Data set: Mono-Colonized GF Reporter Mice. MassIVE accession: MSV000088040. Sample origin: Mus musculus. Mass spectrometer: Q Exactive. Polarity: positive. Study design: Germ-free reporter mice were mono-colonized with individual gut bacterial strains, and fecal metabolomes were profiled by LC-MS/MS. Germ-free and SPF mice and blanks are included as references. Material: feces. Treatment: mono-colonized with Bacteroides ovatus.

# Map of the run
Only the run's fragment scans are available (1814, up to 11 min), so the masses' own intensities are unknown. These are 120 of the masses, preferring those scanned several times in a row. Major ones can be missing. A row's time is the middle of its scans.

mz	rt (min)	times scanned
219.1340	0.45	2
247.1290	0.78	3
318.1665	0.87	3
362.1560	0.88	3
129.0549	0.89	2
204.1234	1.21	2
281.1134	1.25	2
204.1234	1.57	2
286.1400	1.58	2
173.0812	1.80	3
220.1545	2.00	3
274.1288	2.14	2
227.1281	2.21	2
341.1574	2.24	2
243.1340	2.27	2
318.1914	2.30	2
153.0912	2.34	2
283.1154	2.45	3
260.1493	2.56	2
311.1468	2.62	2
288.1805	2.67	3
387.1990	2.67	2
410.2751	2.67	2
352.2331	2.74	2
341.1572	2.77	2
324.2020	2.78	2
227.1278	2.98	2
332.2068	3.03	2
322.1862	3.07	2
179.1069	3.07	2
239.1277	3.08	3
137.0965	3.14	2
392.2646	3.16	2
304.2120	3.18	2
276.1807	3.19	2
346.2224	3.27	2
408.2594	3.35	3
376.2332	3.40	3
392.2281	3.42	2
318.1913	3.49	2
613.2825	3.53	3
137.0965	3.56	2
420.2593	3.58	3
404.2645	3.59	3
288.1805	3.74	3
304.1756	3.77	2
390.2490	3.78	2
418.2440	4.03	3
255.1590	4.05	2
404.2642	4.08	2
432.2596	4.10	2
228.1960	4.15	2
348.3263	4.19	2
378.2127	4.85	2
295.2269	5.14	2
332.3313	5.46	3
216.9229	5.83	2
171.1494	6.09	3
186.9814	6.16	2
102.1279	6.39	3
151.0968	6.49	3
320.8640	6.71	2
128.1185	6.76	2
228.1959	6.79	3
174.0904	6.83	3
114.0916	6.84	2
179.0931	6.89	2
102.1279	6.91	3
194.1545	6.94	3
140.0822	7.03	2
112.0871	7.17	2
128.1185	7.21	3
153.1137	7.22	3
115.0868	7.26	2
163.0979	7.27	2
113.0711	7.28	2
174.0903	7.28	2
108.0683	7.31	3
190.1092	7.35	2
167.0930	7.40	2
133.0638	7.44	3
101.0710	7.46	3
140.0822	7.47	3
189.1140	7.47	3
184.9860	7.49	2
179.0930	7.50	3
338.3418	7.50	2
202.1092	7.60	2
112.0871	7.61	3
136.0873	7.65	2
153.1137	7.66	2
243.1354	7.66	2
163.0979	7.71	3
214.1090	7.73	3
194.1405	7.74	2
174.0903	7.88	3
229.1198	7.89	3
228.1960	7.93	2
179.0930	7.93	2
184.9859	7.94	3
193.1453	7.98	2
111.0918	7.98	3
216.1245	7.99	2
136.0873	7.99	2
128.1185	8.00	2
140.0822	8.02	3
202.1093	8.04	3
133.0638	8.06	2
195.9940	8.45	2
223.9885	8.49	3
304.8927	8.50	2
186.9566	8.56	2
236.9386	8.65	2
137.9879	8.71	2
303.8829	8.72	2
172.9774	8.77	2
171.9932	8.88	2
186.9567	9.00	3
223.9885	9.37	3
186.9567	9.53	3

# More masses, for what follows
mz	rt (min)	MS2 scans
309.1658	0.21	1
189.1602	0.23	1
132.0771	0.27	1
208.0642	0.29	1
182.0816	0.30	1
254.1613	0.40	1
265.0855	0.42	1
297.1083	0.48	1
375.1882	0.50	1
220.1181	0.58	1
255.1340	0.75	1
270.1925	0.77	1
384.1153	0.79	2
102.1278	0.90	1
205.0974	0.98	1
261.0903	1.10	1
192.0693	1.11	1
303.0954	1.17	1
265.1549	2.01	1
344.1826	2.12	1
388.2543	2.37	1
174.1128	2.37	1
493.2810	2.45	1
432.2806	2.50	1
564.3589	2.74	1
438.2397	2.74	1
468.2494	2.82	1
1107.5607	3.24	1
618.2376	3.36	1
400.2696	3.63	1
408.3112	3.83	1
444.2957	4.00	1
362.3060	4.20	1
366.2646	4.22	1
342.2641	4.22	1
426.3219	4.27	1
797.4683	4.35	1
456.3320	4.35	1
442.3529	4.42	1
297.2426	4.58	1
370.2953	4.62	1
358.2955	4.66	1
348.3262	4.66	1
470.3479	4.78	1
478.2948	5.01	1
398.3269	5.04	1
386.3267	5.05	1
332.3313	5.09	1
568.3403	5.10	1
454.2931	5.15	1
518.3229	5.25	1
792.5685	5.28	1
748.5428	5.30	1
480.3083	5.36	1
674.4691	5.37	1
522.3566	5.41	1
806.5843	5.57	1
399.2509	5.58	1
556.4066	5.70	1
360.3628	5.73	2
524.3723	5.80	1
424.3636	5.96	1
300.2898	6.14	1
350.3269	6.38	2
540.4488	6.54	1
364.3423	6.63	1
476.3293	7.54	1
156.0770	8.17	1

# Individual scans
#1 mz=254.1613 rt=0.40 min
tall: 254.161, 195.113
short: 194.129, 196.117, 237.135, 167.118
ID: Tentatively Verpacamide A, NC(N)=NCCCC1NC(=O)C2CCCN2C1=O or a related isomer (C11H19N5O2, [M+H]+). Class: Carboxylic acids and derivatives.

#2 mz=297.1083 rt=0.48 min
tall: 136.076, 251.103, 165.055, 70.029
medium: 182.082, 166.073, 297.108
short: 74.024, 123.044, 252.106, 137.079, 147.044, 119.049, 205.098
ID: [M+H]+ of C13H16N2O6; best candidate, uncertain: NC(CC(=O)NC(Cc1ccc(O)cc1)C(=O)O)C(=O)O.
Chance of each structure for C13H16N2O6 [M+H]+: 62% NC(CC(=O)NC(Cc1ccc(O)cc1)C(=O)O)C(=O)O | 9% Aspartyltyrosine, NC(CC(=O)O)C(=O)NC(Cc1ccc(O)cc1)C(=O)O | 29% none of these

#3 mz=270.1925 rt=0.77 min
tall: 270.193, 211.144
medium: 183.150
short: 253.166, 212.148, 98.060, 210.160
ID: Tentatively cyclo(L-Leu-Arg), CC(C)CC1NC(=O)C(CCCNC(=N)N)NC1=O or a related isomer (C12H23N5O2, [M+H]+).
Chance of each structure for C12H23N5O2 [M+H]+: 36% cyclo(L-Leu-Arg), CC(C)CC1NC(=O)C(CCCNC(=N)N)NC1=O | 8% CCC(C)C1NC(=O)C(CCCNC(=N)N)NC1=O (in silico) | 56% none of these

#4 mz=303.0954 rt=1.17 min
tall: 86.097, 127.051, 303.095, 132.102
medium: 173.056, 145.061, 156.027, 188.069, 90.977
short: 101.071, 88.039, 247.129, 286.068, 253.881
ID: Tentatively Asp-Phe, NC(CC(=O)O)C(=O)NC(Cc1ccccc1)C(=O)O or a related isomer (C13H16N2O5, [M+Na]+). Class: Carboxylic acids and derivatives.

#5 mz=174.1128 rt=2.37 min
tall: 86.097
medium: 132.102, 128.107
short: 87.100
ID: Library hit: N-acetyl-l-leucine; C8H15NO3; [M+H]+; CC(=O)NC(CC(C)C)C(=O)O. Isomers are not excluded.

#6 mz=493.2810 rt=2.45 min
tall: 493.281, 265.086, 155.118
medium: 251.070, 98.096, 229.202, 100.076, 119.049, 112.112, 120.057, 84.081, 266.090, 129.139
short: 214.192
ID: Tentatively O=C1C2c3cc(ccc3OC2c2ccc(O)cc2)C2CC(O)=NCCCN1CCCCNCCCN2 or a related isomer (C28H36N4O4, [M+H]+). Class: 2-arylbenzofuran flavonoids.
Chance of each structure for C28H36N4O4 [M+H]+: 35% O=C1C2c3cc(ccc3OC2c2ccc(O)cc2)C2CC(O)=NCCCN1CCCCNCCCN2 | 12% O=C1CC2NCCCNCCCCN(CCCN1)C(=O)C=Cc1ccc(O)c(c1)Oc1ccc2cc1 | 11% O=C1CC2NCCCNCCCCN(CCCN1)C(=O)C1c3c(cccc32)OC1c1ccc(O)cc1 | 6% O=C1CC2NCCCCNCCCN(CCCN1)C(=O)C1c3cc2ccc3OC1c1ccc(O)cc1 | 36% none of these

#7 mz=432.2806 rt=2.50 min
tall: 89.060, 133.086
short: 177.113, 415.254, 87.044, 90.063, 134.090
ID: [M+NH4]+ of C18H38O10, probably Nonaethylene glycol, OCCOCCOCCOCCOCCOCCOCCOCCOCCO.
Chance of each structure for C18H38O10 [M+NH4]+: 87% Nonaethylene glycol, OCCOCCOCCOCCOCCOCCOCCOCCOCCO | 13% none of these

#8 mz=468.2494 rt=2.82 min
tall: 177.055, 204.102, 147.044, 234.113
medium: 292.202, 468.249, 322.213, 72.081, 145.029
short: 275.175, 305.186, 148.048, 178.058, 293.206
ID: Tentatively COc1cc(C=CC(=O)NCCCCN(CCCN)C(=O)C=Cc2ccc(O)cc2)ccc1O or a related isomer (C26H33N3O5, [M+H]+).
Chance of each structure for C26H33N3O5 [M+H]+: 12% COc1cc(C=CC(=O)NCCCCN(CCCN)C(=O)C=Cc2ccc(O)cc2)ccc1O | 11% COc1cc(C=CC(=O)NCCCCNCCCNC(=O)C=Cc2ccc(O)cc2)ccc1O | 10% COc1cc(C=CC(=O)N(CCCCN)CCCNC(=O)C=Cc2ccc(O)cc2)ccc1O | 5% COc1cc(C=CC(=O)NCCCNCCCCNC(=O)C=Cc2ccc(O)cc2)ccc1O | 62% none of these

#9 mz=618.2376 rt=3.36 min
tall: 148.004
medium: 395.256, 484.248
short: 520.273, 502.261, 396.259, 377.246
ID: Tentatively 3-Sulfocholyltaurine, CC(CCC(=O)NCCS(=O)(=O)O)C1CCC2C3C(O)CC4CC(OS(=O)(=O)O)CCC4(C)C3CC(O)C12C or a related isomer (C26H45NO10S2, [M+Na]+). Class: Steroids and steroid derivatives.
Chance of each structure for C26H45NO10S2 [M+Na]+: 14% 3-Sulfocholyltaurine, CC(CCC(=O)NCCS(=O)(=O)O)C1CCC2C3C(O)CC4CC(OS(=O)(=O)O)CCC4(C)C3CC(O)C12C | 9% CC(CCC(=O)NCCS(=O)(=O)O)C1CCC2C3C(OS(=O)(=O)O)CC4CC(O)CCC4(C)C3CC(O)C12C | 7% CC(CCC(=O)NCCS(=O)(=O)O)C1CCC2C3C(OS(=O)(=O)O)C(O)C4CC(O)CCC4(C)C3CCC12C | 70% none of these

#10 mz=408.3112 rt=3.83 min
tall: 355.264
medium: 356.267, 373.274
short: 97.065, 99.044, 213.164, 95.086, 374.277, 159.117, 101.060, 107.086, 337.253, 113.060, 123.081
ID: Tentatively 7alpha-hydroxy-3-oxo-5beta-cholan-24-oate, CC(CCC(=O)O)C1CCC2C3C(O)CC4CC(=O)CCC4(C)C3CCC12C or a related isomer (C24H38O4, [M+NH4]+). Class: Steroids and steroid derivatives.

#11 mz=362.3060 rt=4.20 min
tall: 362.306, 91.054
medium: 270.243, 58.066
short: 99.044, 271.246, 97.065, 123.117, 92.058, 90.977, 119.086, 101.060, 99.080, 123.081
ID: [M]+ of C23H40NO2; probably C[N+](C)(CCCCCCCCCCCCCC(=O)O)Cc1ccccc1 or a near isomer.

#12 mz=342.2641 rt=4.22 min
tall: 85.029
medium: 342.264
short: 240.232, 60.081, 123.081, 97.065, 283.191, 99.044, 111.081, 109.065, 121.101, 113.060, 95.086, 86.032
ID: acylcarnitine; CAR 12:1; C19H35NO4; [M+H]+.

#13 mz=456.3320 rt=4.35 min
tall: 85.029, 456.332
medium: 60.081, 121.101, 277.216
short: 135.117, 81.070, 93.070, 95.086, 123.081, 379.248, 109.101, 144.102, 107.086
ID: Level 3: CAR 18:2;O2 | C25H45NO6 | [M+H]+.

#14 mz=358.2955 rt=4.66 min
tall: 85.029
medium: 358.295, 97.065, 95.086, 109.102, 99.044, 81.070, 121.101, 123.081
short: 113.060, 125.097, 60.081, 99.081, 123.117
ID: Level 3: CAR 13:0 | C20H39NO4 | [M+H]+.

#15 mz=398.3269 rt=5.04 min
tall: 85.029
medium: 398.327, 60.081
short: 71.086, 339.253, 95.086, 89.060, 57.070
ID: acylcarnitine; CAR 16:1; C23H43NO4; [M+H]+.

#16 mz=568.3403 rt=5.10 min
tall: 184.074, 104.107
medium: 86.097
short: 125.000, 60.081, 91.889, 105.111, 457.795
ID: Level 3: LPC 22:6 | C30H50NO7P | [M+H]+.

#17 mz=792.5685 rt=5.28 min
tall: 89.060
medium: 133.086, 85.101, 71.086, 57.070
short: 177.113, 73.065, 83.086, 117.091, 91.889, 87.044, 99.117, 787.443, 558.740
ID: Tentatively CCCCCCCCCCOCCOCCOCCOCCOCCOCCOCCOCCOCCOCCOCCOCCOCCOCCO or a related isomer (C38H78O15, [M+NH4]+). Class: Organooxygen compounds.

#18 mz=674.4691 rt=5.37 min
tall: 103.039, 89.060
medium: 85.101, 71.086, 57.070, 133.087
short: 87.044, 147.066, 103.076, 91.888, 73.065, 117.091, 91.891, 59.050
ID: Tentatively CCCCCCCCCCOCCOCCOCCOCCOCCOCCOCCOCCOCCOCCOCC(=O)O or a related isomer (C32H64O13, [M+NH4]+).

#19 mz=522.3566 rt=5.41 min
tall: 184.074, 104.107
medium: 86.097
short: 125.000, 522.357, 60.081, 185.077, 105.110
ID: Fragments are those of a lysophosphatidylcholine. Mass fits LPC 18:1, C26H52NO7P, as [M+H]+.

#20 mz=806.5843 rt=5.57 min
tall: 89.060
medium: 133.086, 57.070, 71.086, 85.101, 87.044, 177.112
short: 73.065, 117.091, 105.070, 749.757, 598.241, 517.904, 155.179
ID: Tentatively CCCCCCCCCCCOCCOCCOCCOCCOCCOCCOCCOCCOCCOCCOCCOCCOCCOCCO or a related isomer (C39H80O15, [M+NH4]+).
Chance of each structure for C39H80O15 [M+NH4]+: 38% CCCCCCCCCCCOCCOCCOCCOCCOCCOCCOCCOCCOCCOCCOCCOCCOCCOCCO | 62% none of these

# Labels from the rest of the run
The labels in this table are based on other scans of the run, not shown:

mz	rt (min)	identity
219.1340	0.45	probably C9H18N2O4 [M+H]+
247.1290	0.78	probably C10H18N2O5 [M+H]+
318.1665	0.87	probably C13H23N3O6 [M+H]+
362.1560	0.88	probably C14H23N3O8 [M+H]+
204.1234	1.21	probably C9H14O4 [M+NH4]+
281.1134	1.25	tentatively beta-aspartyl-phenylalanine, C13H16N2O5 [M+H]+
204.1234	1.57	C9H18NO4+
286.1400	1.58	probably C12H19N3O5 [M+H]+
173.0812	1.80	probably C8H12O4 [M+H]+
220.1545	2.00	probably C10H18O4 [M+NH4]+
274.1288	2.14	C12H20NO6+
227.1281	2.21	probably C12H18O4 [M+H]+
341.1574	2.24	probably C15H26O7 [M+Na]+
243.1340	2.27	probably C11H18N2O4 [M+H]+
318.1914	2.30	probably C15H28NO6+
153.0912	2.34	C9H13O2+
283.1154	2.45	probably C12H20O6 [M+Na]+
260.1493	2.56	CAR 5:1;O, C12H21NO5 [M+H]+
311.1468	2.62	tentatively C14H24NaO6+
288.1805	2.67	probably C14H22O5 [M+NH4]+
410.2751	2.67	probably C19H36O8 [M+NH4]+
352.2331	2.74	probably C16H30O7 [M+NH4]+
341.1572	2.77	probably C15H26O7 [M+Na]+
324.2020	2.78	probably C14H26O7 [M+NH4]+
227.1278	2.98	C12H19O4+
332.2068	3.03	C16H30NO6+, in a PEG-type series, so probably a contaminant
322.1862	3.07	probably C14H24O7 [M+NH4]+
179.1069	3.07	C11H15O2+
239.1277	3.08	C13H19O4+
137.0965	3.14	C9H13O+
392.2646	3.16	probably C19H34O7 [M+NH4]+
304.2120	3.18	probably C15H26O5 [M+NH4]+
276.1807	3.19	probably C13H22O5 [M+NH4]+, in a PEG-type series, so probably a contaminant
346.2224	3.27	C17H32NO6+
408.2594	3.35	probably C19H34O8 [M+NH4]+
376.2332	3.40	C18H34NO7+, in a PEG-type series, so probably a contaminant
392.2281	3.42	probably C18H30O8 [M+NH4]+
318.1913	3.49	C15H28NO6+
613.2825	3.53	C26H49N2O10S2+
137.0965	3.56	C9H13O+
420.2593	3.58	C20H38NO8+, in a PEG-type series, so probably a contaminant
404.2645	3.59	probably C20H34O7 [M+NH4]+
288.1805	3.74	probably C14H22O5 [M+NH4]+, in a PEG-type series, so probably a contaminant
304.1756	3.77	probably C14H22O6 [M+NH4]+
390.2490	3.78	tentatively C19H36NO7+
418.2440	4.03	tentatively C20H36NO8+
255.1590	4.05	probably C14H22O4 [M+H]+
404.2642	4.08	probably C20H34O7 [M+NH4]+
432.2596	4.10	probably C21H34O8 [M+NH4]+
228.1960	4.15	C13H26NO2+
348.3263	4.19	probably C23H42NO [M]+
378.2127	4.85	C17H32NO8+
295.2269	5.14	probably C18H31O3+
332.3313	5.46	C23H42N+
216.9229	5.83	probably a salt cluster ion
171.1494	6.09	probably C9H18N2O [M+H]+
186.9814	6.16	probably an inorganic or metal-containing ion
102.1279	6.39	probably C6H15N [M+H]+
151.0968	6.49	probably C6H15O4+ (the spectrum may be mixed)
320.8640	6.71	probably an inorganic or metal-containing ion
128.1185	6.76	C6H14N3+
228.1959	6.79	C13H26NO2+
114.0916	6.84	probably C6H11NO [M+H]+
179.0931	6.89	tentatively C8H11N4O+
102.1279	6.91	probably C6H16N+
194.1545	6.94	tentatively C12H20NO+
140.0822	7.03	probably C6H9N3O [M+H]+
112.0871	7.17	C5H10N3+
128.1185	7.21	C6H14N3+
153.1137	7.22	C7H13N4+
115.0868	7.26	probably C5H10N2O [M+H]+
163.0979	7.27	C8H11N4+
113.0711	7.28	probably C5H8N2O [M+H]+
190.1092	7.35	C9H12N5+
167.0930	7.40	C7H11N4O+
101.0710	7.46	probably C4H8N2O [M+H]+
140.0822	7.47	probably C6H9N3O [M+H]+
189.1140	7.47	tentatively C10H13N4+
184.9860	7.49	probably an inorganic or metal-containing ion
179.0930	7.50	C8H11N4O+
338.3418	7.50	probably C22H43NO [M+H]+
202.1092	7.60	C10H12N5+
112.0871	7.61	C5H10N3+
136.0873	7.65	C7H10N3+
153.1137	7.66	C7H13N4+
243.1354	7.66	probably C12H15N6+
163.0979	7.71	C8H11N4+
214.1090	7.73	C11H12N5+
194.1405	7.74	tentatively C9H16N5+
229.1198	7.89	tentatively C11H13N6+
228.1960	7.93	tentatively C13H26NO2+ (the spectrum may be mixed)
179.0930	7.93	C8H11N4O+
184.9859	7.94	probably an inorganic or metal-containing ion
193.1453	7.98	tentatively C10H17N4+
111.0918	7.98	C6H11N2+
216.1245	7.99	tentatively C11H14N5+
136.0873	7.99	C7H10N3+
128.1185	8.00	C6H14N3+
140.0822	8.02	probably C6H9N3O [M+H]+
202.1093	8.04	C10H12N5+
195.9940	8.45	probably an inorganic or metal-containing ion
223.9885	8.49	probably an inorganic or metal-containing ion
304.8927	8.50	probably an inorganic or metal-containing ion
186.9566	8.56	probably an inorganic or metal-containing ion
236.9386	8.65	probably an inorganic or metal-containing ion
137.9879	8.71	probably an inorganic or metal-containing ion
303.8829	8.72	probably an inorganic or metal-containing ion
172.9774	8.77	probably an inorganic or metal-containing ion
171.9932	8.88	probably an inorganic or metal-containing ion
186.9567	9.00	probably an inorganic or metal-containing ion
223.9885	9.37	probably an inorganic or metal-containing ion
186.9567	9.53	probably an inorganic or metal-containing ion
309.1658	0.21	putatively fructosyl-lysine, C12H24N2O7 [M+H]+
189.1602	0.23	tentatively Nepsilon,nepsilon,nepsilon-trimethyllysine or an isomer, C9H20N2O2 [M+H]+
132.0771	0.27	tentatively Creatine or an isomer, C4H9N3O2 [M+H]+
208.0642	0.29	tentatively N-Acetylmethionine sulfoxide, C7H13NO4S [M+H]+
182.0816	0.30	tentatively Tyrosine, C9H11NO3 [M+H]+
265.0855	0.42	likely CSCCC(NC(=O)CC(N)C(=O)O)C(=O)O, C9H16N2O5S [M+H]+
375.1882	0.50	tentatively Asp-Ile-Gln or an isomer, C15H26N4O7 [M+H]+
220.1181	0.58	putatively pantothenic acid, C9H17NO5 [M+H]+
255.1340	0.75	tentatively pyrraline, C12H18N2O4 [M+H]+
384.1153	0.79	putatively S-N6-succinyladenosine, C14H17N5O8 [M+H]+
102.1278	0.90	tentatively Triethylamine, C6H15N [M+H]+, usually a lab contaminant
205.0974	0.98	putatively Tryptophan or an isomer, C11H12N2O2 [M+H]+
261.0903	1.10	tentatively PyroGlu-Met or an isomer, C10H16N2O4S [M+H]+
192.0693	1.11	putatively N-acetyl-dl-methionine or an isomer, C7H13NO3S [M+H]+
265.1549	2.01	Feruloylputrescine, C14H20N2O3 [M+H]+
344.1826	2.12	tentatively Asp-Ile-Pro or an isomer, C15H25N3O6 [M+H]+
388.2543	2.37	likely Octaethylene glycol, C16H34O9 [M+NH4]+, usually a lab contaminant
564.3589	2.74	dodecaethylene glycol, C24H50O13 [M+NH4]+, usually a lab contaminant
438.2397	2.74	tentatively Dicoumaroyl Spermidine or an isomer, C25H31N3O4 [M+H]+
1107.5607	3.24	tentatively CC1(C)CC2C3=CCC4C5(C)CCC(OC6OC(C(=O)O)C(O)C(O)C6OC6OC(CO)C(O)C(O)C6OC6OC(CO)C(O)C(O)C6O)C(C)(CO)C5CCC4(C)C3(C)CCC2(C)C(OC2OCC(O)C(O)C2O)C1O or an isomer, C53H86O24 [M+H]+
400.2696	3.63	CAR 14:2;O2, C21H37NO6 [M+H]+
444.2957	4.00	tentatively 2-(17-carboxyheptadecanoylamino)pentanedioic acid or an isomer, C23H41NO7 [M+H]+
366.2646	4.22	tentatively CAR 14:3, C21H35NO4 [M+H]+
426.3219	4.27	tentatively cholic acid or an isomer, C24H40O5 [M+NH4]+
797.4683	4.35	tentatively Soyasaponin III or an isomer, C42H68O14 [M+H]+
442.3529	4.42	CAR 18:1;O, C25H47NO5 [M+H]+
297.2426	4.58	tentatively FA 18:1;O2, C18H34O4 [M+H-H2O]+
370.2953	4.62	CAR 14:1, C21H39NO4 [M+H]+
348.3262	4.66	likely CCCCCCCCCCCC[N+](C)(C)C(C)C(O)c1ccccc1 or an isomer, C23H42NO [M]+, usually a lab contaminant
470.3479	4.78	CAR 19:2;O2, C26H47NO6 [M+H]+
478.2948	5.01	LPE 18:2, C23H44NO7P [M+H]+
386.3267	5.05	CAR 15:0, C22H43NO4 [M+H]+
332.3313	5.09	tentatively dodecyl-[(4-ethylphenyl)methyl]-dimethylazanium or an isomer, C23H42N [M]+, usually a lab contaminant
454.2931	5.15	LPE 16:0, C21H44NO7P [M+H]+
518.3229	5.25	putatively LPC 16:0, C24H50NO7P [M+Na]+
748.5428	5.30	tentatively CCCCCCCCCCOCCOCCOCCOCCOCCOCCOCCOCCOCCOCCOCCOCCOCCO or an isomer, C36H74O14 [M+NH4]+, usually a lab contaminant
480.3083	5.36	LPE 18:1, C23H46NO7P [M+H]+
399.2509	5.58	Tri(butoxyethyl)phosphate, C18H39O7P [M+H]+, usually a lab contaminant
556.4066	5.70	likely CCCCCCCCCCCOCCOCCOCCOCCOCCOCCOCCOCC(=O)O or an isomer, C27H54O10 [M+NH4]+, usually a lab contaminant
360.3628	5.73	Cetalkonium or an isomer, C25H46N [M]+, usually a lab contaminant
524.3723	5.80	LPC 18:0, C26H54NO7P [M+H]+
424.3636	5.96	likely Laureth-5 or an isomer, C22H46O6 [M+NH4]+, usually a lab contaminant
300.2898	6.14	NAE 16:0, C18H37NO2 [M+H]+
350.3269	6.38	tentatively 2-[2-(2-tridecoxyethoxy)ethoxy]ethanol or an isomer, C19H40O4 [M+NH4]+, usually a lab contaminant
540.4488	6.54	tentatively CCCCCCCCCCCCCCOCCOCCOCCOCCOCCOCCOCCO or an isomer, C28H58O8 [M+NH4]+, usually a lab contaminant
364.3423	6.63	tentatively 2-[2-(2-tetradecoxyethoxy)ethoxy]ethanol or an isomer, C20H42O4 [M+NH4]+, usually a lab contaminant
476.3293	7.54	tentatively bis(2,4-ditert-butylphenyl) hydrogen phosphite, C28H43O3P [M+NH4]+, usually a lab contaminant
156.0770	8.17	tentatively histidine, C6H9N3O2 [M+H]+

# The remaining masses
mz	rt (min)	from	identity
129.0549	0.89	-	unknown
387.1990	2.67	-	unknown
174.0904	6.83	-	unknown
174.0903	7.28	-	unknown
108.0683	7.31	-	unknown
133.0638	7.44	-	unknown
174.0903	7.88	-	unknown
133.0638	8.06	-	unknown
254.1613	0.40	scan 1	tentatively Verpacamide A or an isomer, C11H19N5O2 [M+H]+
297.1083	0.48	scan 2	tentatively NC(CC(=O)NC(Cc1ccc(O)cc1)C(=O)O)C(=O)O, C13H16N2O6 [M+H]+
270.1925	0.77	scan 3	tentatively cyclo(L-Leu-Arg) or an isomer, C12H23N5O2 [M+H]+
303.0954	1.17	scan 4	tentatively Asp-Phe or an isomer, C13H16N2O5 [M+Na]+
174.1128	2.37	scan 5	putatively N-acetyl-l-leucine or an isomer, C8H15NO3 [M+H]+
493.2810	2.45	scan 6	tentatively O=C1C2c3cc(ccc3OC2c2ccc(O)cc2)C2CC(O)=NCCCN1CCCCNCCCN2 or an isomer, C28H36N4O4 [M+H]+
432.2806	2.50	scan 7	likely Nonaethylene glycol, C18H38O10 [M+NH4]+, usually a lab contaminant
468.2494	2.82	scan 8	tentatively COc1cc(C=CC(=O)NCCCCN(CCCN)C(=O)C=Cc2ccc(O)cc2)ccc1O or an isomer, C26H33N3O5 [M+H]+
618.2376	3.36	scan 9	tentatively 3-Sulfocholyltaurine or an isomer, C26H45NO10S2 [M+Na]+
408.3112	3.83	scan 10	tentatively 7alpha-hydroxy-3-oxo-5beta-cholan-24-oate or an isomer, C24H38O4 [M+NH4]+
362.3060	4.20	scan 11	likely C[N+](C)(CCCCCCCCCCCCCC(=O)O)Cc1ccccc1 or an isomer, C23H40NO2 [M]+
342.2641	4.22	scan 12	CAR 12:1, C19H35NO4 [M+H]+
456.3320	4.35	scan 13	CAR 18:2;O2, C25H45NO6 [M+H]+
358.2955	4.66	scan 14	CAR 13:0, C20H39NO4 [M+H]+
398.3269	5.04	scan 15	CAR 16:1, C23H43NO4 [M+H]+
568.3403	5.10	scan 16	LPC 22:6, C30H50NO7P [M+H]+
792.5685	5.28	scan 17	tentatively CCCCCCCCCCOCCOCCOCCOCCOCCOCCOCCOCCOCCOCCOCCOCCOCCOCCO or an isomer, C38H78O15 [M+NH4]+, usually a lab contaminant
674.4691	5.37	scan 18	tentatively CCCCCCCCCCOCCOCCOCCOCCOCCOCCOCCOCCOCCOCCOCC(=O)O or an isomer, C32H64O13 [M+NH4]+, usually a lab contaminant
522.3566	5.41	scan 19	LPC 18:1, C26H52NO7P [M+H]+
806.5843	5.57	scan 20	tentatively CCCCCCCCCCCOCCOCCOCCOCCOCCOCCOCCOCCOCCOCCOCCOCCOCCOCCO or an isomer, C39H80O15 [M+NH4]+, usually a lab contaminant

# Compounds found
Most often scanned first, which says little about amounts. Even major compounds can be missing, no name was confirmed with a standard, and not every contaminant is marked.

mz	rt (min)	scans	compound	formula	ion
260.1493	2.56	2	CAR 5:1;O	C12H21NO5	[M+H]+
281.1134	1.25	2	tentatively beta-aspartyl-phenylalanine	C13H16N2O5	[M+H]+
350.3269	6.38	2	tentatively 2-[2-(2-tridecoxyethoxy)ethoxy]ethanol or an isomer, usually a lab contaminant	C19H40O4	[M+NH4]+
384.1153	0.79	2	putatively S-N6-succinyladenosine	C14H17N5O8	[M+H]+
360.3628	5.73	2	Cetalkonium or an isomer, usually a lab contaminant	C25H46N	[M]+
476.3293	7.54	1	tentatively bis(2,4-ditert-butylphenyl) hydrogen phosphite, usually a lab contaminant	C28H43O3P	[M+NH4]+
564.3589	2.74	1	dodecaethylene glycol, usually a lab contaminant	C24H50O13	[M+NH4]+
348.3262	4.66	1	likely CCCCCCCCCCCC[N+](C)(C)C(C)C(O)c1ccccc1 or an isomer, usually a lab contaminant	C23H42NO	[M]+
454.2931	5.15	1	LPE 16:0	C21H44NO7P	[M+H]+
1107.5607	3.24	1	tentatively CC1(C)CC2C3=CCC4C5(C)CCC(OC6OC(C(=O)O)C(O)C(O)C6OC6OC(CO)C(O)C(O)C6OC6OC(CO)C(O)C(O)C6O)C(C)(CO)C5CCC4(C)C3(C)CCC2(C)C(OC2OCC(O)C(O)C2O)C1O or an isomer	C53H86O24	[M+H]+
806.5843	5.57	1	tentatively CCCCCCCCCCCOCCOCCOCCOCCOCCOCCOCCOCCOCCOCCOCCOCCOCCOCCO or an isomer, usually a lab contaminant	C39H80O15	[M+NH4]+
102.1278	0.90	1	tentatively Triethylamine, usually a lab contaminant	C6H15N	[M+H]+
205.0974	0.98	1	putatively Tryptophan or an isomer	C11H12N2O2	[M+H]+
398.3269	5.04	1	CAR 16:1	C23H43NO4	[M+H]+
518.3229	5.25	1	putatively LPC 16:0	C24H50NO7P	[M+Na]+
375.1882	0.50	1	tentatively Asp-Ile-Gln or an isomer	C15H26N4O7	[M+H]+
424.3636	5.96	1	likely Laureth-5 or an isomer, usually a lab contaminant	C22H46O6	[M+NH4]+
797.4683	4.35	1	tentatively Soyasaponin III or an isomer	C42H68O14	[M+H]+
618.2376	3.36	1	tentatively 3-Sulfocholyltaurine or an isomer	C26H45NO10S2	[M+Na]+
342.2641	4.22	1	CAR 12:1	C19H35NO4	[M+H]+
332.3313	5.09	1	tentatively dodecyl-[(4-ethylphenyl)methyl]-dimethylazanium or an isomer, usually a lab contaminant	C23H42N	[M]+
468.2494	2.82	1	tentatively COc1cc(C=CC(=O)NCCCCN(CCCN)C(=O)C=Cc2ccc(O)cc2)ccc1O or an isomer	C26H33N3O5	[M+H]+
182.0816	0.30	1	tentatively Tyrosine	C9H11NO3	[M+H]+
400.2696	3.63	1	CAR 14:2;O2	C21H37NO6	[M+H]+
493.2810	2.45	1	tentatively O=C1C2c3cc(ccc3OC2c2ccc(O)cc2)C2CC(O)=NCCCN1CCCCNCCCN2 or an isomer	C28H36N4O4	[M+H]+
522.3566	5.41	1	LPC 18:1	C26H52NO7P	[M+H]+
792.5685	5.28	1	tentatively CCCCCCCCCCOCCOCCOCCOCCOCCOCCOCCOCCOCCOCCOCCOCCOCCOCCO or an isomer, usually a lab contaminant	C38H78O15	[M+NH4]+
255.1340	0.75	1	tentatively pyrraline	C12H18N2O4	[M+H]+
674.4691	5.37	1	tentatively CCCCCCCCCCOCCOCCOCCOCCOCCOCCOCCOCCOCCOCCOCC(=O)O or an isomer, usually a lab contaminant	C32H64O13	[M+NH4]+
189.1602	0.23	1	tentatively Nepsilon,nepsilon,nepsilon-trimethyllysine or an isomer	C9H20N2O2	[M+H]+
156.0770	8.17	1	tentatively histidine	C6H9N3O2	[M+H]+
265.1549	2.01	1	Feruloylputrescine	C14H20N2O3	[M+H]+
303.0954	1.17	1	tentatively Asp-Phe or an isomer	C13H16N2O5	[M+Na]+
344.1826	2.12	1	tentatively Asp-Ile-Pro or an isomer	C15H25N3O6	[M+H]+
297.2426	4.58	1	tentatively FA 18:1;O2	C18H34O4	[M+H-H2O]+
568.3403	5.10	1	LPC 22:6	C30H50NO7P	[M+H]+
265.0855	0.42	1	likely CSCCC(NC(=O)CC(N)C(=O)O)C(=O)O	C9H16N2O5S	[M+H]+
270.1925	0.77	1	tentatively cyclo(L-Leu-Arg) or an isomer	C12H23N5O2	[M+H]+
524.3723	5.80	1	LPC 18:0	C26H54NO7P	[M+H]+
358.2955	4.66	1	CAR 13:0	C20H39NO4	[M+H]+
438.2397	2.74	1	tentatively Dicoumaroyl Spermidine or an isomer	C25H31N3O4	[M+H]+
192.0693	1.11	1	putatively N-acetyl-dl-methionine or an isomer	C7H13NO3S	[M+H]+
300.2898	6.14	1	NAE 16:0	C18H37NO2	[M+H]+
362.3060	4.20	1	likely C[N+](C)(CCCCCCCCCCCCCC(=O)O)Cc1ccccc1 or an isomer	C23H40NO2	[M]+
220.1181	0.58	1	putatively pantothenic acid	C9H17NO5	[M+H]+
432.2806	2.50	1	likely Nonaethylene glycol, usually a lab contaminant	C18H38O10	[M+NH4]+
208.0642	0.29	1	tentatively N-Acetylmethionine sulfoxide	C7H13NO4S	[M+H]+
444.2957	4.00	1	tentatively 2-(17-carboxyheptadecanoylamino)pentanedioic acid or an isomer	C23H41NO7	[M+H]+
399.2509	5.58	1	Tri(butoxyethyl)phosphate, usually a lab contaminant	C18H39O7P	[M+H]+
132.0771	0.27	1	tentatively Creatine or an isomer	C4H9N3O2	[M+H]+
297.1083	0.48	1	tentatively NC(CC(=O)NC(Cc1ccc(O)cc1)C(=O)O)C(=O)O	C13H16N2O6	[M+H]+
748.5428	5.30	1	tentatively CCCCCCCCCCOCCOCCOCCOCCOCCOCCOCCOCCOCCOCCOCCOCCOCCO or an isomer, usually a lab contaminant	C36H74O14	[M+NH4]+
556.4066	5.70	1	likely CCCCCCCCCCCOCCOCCOCCOCCOCCOCCOCCOCC(=O)O or an isomer, usually a lab contaminant	C27H54O10	[M+NH4]+
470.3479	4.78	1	CAR 19:2;O2	C26H47NO6	[M+H]+
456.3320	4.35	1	CAR 18:2;O2	C25H45NO6	[M+H]+
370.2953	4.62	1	CAR 14:1	C21H39NO4	[M+H]+
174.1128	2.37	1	putatively N-acetyl-l-leucine or an isomer	C8H15NO3	[M+H]+
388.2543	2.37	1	likely Octaethylene glycol, usually a lab contaminant	C16H34O9	[M+NH4]+
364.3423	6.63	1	tentatively 2-[2-(2-tetradecoxyethoxy)ethoxy]ethanol or an isomer, usually a lab contaminant	C20H42O4	[M+NH4]+
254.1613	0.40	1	tentatively Verpacamide A or an isomer	C11H19N5O2	[M+H]+
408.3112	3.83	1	tentatively 7alpha-hydroxy-3-oxo-5beta-cholan-24-oate or an isomer	C24H38O4	[M+NH4]+
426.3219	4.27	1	tentatively cholic acid or an isomer	C24H40O5	[M+NH4]+
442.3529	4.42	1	CAR 18:1;O	C25H47NO5	[M+H]+
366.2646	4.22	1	tentatively CAR 14:3	C21H35NO4	[M+H]+
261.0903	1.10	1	tentatively PyroGlu-Met or an isomer	C10H16N2O4S	[M+H]+
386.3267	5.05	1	CAR 15:0	C22H43NO4	[M+H]+
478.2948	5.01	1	LPE 18:2	C23H44NO7P	[M+H]+
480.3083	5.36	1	LPE 18:1	C23H46NO7P	[M+H]+
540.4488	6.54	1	tentatively CCCCCCCCCCCCCCOCCOCCOCCOCCOCCOCCOCCO or an isomer, usually a lab contaminant	C28H58O8	[M+NH4]+
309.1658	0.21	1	putatively fructosyl-lysine	C12H24N2O7	[M+H]+